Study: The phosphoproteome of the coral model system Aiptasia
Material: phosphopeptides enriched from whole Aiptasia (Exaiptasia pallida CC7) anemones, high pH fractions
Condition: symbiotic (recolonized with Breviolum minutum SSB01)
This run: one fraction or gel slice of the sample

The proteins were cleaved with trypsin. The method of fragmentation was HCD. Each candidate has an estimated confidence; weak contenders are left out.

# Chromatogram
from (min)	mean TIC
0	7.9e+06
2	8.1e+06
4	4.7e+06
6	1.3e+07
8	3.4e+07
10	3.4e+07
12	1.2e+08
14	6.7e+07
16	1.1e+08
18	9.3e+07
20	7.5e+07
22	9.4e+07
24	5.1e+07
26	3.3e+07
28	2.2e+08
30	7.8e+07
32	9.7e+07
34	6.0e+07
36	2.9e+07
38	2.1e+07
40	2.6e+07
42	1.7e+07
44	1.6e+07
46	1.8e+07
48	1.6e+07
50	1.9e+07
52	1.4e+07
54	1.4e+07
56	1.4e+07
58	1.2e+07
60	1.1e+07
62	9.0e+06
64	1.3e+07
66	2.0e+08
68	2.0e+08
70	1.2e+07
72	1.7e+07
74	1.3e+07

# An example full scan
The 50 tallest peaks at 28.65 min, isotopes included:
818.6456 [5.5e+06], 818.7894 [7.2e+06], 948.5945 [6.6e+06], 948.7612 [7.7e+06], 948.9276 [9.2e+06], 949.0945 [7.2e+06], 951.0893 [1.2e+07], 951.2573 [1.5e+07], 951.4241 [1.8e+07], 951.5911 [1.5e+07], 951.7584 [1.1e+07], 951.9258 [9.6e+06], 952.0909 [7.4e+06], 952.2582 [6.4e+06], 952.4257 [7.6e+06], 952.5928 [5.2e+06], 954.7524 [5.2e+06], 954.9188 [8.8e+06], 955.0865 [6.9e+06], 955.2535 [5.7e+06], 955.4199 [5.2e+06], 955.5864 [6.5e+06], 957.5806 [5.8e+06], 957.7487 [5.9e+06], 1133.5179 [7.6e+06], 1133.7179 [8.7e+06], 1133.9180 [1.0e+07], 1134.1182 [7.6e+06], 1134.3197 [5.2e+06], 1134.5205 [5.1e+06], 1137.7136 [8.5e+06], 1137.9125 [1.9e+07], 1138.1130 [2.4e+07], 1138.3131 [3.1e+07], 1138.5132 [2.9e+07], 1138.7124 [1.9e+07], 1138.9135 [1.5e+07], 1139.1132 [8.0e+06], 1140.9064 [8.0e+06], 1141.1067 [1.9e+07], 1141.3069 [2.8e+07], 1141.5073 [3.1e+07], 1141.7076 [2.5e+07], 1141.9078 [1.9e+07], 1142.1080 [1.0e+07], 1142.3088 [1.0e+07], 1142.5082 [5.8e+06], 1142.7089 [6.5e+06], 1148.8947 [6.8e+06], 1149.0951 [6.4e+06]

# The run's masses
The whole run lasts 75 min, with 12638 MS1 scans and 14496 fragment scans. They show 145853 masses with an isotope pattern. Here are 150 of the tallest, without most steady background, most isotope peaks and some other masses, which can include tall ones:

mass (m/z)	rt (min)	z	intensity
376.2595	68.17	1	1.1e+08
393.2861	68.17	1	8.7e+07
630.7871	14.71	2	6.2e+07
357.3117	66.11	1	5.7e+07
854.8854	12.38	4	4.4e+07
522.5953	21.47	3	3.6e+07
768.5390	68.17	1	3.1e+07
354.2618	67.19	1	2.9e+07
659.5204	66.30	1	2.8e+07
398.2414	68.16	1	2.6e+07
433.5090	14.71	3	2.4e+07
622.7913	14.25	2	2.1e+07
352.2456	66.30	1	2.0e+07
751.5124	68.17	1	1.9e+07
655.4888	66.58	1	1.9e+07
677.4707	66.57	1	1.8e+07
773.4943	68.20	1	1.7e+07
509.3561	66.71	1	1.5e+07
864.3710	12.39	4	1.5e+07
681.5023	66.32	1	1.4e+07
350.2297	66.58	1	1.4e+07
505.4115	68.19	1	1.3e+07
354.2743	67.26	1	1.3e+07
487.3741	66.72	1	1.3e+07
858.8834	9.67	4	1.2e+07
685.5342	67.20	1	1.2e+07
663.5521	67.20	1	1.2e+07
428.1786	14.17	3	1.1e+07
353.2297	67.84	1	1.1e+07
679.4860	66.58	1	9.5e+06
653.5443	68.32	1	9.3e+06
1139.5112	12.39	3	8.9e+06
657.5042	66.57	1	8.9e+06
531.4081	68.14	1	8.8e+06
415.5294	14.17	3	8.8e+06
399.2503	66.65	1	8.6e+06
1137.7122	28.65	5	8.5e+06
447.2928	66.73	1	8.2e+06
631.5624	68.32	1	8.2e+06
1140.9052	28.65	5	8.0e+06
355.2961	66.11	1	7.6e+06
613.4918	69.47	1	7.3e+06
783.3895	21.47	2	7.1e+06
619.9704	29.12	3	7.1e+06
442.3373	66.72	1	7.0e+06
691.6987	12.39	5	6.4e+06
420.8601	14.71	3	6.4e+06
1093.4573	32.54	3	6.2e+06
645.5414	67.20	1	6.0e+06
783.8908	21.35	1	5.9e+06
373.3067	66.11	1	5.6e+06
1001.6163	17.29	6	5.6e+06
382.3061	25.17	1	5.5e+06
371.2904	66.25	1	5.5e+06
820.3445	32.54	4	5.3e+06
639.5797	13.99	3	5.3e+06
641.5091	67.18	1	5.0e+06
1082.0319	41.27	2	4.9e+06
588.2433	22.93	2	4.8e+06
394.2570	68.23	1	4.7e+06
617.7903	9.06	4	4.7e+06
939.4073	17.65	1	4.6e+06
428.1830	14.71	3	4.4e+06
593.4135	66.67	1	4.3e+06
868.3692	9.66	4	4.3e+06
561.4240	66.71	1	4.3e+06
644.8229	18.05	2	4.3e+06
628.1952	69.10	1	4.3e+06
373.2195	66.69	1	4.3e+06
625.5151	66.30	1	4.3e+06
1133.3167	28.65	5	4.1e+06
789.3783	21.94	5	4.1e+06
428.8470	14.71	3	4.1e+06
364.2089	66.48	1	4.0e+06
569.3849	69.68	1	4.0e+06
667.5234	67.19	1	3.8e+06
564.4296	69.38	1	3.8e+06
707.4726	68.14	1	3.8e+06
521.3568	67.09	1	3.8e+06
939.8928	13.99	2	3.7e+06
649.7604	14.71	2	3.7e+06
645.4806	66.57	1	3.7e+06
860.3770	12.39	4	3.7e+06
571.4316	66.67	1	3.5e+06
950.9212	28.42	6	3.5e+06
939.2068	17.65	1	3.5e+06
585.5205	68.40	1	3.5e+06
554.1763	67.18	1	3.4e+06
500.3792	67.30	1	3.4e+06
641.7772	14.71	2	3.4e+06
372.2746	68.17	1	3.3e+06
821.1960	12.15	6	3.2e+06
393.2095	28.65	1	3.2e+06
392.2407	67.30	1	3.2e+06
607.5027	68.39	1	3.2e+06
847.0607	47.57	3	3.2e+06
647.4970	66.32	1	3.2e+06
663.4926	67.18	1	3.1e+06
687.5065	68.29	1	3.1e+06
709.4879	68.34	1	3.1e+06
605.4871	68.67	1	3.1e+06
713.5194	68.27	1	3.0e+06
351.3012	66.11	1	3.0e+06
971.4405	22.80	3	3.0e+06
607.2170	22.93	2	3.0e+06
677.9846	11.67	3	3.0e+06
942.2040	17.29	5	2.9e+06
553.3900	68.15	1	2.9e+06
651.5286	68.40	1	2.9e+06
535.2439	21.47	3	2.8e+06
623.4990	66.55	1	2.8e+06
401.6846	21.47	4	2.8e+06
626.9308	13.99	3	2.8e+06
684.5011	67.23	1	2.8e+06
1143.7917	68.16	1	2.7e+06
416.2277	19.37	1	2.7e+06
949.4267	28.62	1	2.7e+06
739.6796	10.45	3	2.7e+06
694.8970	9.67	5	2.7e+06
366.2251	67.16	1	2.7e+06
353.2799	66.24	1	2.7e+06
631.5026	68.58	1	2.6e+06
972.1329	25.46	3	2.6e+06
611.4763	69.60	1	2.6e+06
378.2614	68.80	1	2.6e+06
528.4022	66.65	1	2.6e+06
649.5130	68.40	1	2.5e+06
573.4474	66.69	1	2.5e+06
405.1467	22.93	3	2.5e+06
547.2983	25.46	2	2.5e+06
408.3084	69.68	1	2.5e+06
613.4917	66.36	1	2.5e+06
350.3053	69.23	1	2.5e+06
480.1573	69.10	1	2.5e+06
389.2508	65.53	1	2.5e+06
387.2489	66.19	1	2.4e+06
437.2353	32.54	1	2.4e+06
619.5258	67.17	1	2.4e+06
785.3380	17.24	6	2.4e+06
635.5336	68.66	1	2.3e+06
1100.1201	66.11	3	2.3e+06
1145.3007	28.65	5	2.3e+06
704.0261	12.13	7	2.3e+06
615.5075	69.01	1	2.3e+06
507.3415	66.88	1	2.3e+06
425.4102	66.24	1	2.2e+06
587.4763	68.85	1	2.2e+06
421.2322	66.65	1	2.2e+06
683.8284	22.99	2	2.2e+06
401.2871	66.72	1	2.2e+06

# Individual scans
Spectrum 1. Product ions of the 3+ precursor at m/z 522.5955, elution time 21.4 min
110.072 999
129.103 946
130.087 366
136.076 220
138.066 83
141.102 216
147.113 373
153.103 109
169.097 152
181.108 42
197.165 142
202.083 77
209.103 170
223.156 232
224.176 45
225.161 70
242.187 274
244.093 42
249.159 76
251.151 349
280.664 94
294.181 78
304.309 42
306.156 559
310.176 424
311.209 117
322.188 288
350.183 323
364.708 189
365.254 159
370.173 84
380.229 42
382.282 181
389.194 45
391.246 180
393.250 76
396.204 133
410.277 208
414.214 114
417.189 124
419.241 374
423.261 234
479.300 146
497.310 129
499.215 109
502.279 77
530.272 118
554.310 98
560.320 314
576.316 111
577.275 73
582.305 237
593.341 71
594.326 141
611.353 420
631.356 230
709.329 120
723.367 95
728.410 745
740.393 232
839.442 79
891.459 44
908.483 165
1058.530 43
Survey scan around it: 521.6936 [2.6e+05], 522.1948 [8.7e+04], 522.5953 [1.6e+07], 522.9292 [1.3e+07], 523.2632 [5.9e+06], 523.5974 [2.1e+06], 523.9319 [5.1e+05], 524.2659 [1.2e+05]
Best match: KIS[Phospho]VSNEPAHLYK
Certainty: 95%
Close rivals: none close
From: HP domain-containing protein (A0A913X6B7)
Ions assigned:
| m/z | ion |
|---|---|
| 110.07 | H immonium |
| 129.10 | y1-H2O |
| 130.09 | y1-NH3 |
| 136.08 | Y immonium |
| 141.10 | int(PA-CO) |
| 147.11 | y1 |
| 169.10 | int(PA) |
| 181.11 | int(AH-CO) |
| 202.08 | int(SN) |
| 209.10 | int(AH) |
| 223.16 | int(HL-CO) |
| 224.18 | b2-H2O |
| 225.16 | b2-NH3 |
| 242.19 | b2 |
| 244.09 | int(NE) |
| 249.16 | b5-H3PO4++ |
| 251.15 | int(HL) |
| 280.66 | y4++ |
| 306.16 | int(PAH) |
| 310.18 | y2 |
| 311.21 | b3-H3PO4 |
| 322.19 | int(AHL) |
| 364.71 | y6++ |
| 410.28 | b4-H3PO4 |
| 414.21 | int(HLY) |
| 419.24 | int(PAHL) |
| 423.26 | y3 |
| 497.31 | b5-H3PO4 |
| 560.32 | y4 |
| 577.28 | b5-H2O |
| 582.31 | int(PAHLY) |
| 611.35 | b6-H3PO4 |
| 631.36 | y5 |
| 709.33 | b6 |
| 728.41 | y6 |
| 740.39 | b7-H3PO4 |
| 839.44 | y7-H2O |
| 908.48 | b9-H3PO4 |
| 1058.53 | y9 |

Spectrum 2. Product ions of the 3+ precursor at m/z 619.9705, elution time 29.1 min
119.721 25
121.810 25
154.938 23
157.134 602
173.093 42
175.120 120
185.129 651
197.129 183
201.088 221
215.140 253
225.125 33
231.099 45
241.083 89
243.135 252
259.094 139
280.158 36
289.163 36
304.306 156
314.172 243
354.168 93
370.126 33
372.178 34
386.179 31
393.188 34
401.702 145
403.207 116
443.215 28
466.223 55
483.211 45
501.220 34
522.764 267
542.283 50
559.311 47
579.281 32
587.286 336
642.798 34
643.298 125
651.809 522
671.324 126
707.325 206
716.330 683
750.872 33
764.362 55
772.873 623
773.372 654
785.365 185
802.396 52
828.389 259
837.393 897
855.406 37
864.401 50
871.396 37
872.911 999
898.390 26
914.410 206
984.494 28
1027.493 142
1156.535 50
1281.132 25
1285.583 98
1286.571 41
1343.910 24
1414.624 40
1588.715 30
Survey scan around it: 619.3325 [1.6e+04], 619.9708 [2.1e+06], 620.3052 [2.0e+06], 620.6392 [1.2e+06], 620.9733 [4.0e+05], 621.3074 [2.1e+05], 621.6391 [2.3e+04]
Best match: IAELEEELENERNNR
Certainty: 99%
Close rivals: none close
From: Myosin heavy chain (A0A913XA98)
Ions assigned:
| m/z | ion |
|---|---|
| 157.13 | a2 |
| 173.09 | int(AE-CO) |
| 175.12 | y1 |
| 185.13 | b2 |
| 201.09 | int(AE) |
| 215.14 | int(EL-CO) |
| 225.13 | int(EL-H2O) |
| 231.10 | int(EE-CO) |
| 241.08 | int(EE-H2O) |
| 243.14 | int(EL) |
| 259.09 | int(EE) |
| 280.16 | y4++ |
| 289.16 | y2 |
| 314.17 | b3 |
| 354.17 | int(ELE-H2O) |
| 372.18 | int(ELE) |
| 386.18 | y3-NH3 |
| 393.19 | y6-NH3++ |
| 401.70 | y6++ |
| 403.21 | y3 |
| 443.22 | int(AELE) |
| 466.22 | y7++ |
| 501.22 | int(ELEE) |
| 522.76 | y8++ |
| 542.28 | y4-NH3 |
| 559.31 | y4 |
| 587.29 | y9++ |
| 642.80 | y10-H2O++ |
| 643.30 | y10-NH3++ |
| 651.81 | y10++ |
| 671.32 | y5-NH3 |
| 707.33 | y11-H2O++ |
| 716.33 | y11++ |
| 764.36 | y12-NH3++ |
| 772.87 | y12++ |
| 773.37 | y12++ 13C |
| 802.40 | y6 |
| 828.39 | y13-H2O++ |
| 837.39 | y13++ |
| 864.40 | y14-NH3++ |
| 872.91 | y14++ |
| 914.41 | y7-NH3 |
| 1027.49 | y8-NH3 |
| 1156.54 | y9-NH3 |
| 1285.58 | y10-NH3 |
| 1414.62 | y11-NH3 |

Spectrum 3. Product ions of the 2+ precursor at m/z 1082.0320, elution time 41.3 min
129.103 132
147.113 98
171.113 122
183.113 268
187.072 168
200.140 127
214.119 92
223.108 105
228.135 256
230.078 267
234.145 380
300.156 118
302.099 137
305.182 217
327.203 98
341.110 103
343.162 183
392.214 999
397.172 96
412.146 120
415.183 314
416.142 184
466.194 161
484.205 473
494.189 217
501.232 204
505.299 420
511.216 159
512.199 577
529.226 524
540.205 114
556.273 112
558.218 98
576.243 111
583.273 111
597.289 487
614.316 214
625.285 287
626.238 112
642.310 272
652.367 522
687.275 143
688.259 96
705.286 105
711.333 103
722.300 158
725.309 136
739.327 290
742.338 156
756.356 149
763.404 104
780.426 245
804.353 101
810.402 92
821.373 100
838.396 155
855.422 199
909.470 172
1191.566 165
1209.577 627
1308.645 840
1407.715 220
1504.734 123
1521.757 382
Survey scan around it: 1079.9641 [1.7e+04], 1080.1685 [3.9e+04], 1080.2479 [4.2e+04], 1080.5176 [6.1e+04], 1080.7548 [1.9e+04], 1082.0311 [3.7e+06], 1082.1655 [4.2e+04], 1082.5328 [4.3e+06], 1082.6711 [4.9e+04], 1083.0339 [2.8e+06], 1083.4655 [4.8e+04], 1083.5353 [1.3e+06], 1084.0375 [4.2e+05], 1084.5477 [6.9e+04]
Best match: LGEDNINVVEGNEQFISASK
Certainty: 99%
Close rivals: none close
From: Serine protease 1 (PRSS1, P00760, Bos taurus), a common contaminant
Ions assigned:
| m/z | ion |
|---|---|
| 129.10 | y1-H2O |
| 147.11 | y1 |
| 171.11 | b2 |
| 187.07 | int(GE) |
| 200.14 | int(NI-CO) |
| 214.12 | int(NV) |
| 228.14 | int(NI) |
| 230.08 | int(DN) |
| 234.15 | y2 |
| 300.16 | b3 |
| 302.10 | int(GED) |
| 305.18 | y3 |
| 327.20 | int(INV) |
| 343.16 | int(DNI) |
| 392.21 | y4 |
| 397.17 | b4-H2O |
| 415.18 | b4 |
| 416.14 | int(GEDN) |
| 501.23 | a5 |
| 505.30 | y5 |
| 511.22 | b5-H2O |
| 512.20 | b5-NH3 |
| 529.23 | b5 |
| 614.32 | a6 |
| 625.29 | b6-NH3 |
| 642.31 | b6 |
| 652.37 | y6 |
| 739.33 | b7-NH3 |
| 756.36 | b7 |
| 763.40 | y7-NH3 |
| 780.43 | y7 |
| 838.40 | b8-NH3 |
| 855.42 | b8 |
| 909.47 | y8 |
| 1191.57 | y11-H2O |
| 1209.58 | y11 |
| 1308.65 | y12 |
| 1407.72 | y13 |
| 1504.73 | y14-NH3 |
| 1521.76 | y14 |

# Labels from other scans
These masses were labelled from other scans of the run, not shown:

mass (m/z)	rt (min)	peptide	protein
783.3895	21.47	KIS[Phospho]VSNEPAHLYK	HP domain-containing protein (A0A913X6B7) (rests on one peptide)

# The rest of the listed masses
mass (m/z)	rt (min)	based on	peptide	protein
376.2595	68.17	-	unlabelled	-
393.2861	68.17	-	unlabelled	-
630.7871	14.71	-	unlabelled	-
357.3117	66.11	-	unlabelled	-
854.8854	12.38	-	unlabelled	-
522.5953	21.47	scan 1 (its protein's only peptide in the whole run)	KIS[Phospho]VSNEPAHLYK	HP domain-containing protein (A0A913X6B7) (rests on one peptide)
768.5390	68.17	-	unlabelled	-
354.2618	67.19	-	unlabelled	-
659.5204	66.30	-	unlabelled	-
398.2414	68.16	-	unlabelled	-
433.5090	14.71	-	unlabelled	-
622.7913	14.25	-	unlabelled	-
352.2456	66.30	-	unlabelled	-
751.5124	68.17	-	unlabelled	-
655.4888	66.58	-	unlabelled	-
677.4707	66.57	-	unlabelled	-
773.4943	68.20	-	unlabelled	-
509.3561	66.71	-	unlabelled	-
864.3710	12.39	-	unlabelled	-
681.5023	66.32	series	probably a PEG-type polymer or detergent, in a series with steps of C2H4O	-
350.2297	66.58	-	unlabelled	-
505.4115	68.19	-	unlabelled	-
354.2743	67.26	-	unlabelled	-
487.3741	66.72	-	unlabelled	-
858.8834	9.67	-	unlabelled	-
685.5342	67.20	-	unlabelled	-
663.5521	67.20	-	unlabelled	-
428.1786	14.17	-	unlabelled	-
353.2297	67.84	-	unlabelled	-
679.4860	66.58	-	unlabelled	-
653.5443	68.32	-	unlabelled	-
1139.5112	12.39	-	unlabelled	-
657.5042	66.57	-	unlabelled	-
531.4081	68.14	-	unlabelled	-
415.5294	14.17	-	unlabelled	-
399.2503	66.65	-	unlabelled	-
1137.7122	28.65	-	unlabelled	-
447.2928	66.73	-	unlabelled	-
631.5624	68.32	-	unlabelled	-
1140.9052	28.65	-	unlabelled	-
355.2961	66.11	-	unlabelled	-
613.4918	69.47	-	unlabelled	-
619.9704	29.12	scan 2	IAELEEELENERNNR	Myosin heavy chain (A0A913XA98)
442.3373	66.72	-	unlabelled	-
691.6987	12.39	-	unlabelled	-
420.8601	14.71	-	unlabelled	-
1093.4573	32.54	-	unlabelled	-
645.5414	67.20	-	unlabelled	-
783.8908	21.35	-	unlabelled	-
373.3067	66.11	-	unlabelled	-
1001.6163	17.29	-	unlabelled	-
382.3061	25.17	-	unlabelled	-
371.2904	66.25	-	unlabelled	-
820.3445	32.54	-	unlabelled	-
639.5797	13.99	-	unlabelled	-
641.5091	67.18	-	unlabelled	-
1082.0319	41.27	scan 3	LGEDNINVVEGNEQFISASK	PRSS1 of Bos taurus, a contaminant
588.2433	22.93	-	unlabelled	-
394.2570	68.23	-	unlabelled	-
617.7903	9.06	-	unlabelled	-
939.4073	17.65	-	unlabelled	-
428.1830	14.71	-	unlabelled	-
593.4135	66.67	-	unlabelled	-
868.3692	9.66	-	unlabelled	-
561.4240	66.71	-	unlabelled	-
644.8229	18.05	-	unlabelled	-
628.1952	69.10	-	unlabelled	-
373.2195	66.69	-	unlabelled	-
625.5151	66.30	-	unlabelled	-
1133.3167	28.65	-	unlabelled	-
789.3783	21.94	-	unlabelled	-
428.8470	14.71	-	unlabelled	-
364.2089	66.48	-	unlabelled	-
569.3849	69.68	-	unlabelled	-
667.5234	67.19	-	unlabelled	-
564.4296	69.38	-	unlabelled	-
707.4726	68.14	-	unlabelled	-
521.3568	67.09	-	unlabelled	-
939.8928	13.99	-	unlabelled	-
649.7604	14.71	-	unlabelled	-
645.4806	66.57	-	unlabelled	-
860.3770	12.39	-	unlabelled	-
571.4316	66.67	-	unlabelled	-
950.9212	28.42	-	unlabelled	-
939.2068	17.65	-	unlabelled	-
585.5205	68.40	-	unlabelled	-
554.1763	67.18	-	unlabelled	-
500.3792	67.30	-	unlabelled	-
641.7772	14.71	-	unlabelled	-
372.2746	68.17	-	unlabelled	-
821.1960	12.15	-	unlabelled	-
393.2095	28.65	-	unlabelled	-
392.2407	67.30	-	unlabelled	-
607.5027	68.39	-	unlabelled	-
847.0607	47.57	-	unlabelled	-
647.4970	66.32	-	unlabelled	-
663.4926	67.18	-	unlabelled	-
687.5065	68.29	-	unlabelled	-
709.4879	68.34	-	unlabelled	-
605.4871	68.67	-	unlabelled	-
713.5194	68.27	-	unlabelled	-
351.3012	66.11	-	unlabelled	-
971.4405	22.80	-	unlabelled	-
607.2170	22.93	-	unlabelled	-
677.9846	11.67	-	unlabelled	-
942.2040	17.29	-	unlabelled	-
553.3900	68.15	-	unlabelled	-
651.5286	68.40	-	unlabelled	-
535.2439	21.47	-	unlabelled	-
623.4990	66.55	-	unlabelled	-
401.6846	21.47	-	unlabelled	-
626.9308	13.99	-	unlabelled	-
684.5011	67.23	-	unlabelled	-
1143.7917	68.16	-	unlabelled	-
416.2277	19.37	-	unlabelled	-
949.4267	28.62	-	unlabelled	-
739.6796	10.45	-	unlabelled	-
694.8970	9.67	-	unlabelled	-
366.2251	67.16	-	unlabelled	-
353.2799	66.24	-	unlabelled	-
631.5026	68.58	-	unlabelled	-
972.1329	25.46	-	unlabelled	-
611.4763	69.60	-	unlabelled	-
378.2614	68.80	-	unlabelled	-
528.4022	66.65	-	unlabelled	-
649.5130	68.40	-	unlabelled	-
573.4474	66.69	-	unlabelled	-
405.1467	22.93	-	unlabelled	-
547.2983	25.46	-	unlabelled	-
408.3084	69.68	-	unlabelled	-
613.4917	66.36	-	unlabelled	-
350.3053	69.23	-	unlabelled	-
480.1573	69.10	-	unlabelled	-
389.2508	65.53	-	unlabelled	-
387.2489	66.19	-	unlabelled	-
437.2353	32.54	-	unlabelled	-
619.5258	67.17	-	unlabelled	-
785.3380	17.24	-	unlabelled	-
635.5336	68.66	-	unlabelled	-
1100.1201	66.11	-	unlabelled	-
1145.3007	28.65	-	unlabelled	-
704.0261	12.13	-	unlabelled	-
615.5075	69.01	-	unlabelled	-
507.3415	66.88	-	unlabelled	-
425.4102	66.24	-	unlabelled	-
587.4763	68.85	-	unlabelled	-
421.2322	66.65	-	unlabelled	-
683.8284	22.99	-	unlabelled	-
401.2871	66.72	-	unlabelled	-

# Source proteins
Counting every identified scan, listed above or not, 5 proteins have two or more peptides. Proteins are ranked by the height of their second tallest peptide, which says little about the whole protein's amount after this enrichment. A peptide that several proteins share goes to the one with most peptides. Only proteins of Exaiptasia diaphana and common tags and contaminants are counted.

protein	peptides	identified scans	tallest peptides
Serine protease 1 (PRSS1, P00760, Bos taurus), a common contaminant	5	20	4.9e+06 7.1e+05 2.4e+05
Myosin heavy chain (A0A913XA98)	6	23	7.1e+06 2.9e+05 2.4e+05
Actin (A0A913Y8A7)	6	11	2.4e+05 2.2e+05 1.8e+05
Uncharacterized protein (A0A913XXM1)	2	3	2.4e+05 1.5e+05
Epidermal growth factor receptor substrate 15-like 1 (A0A913WY62)	2	4	2.4e+05 1.0e+05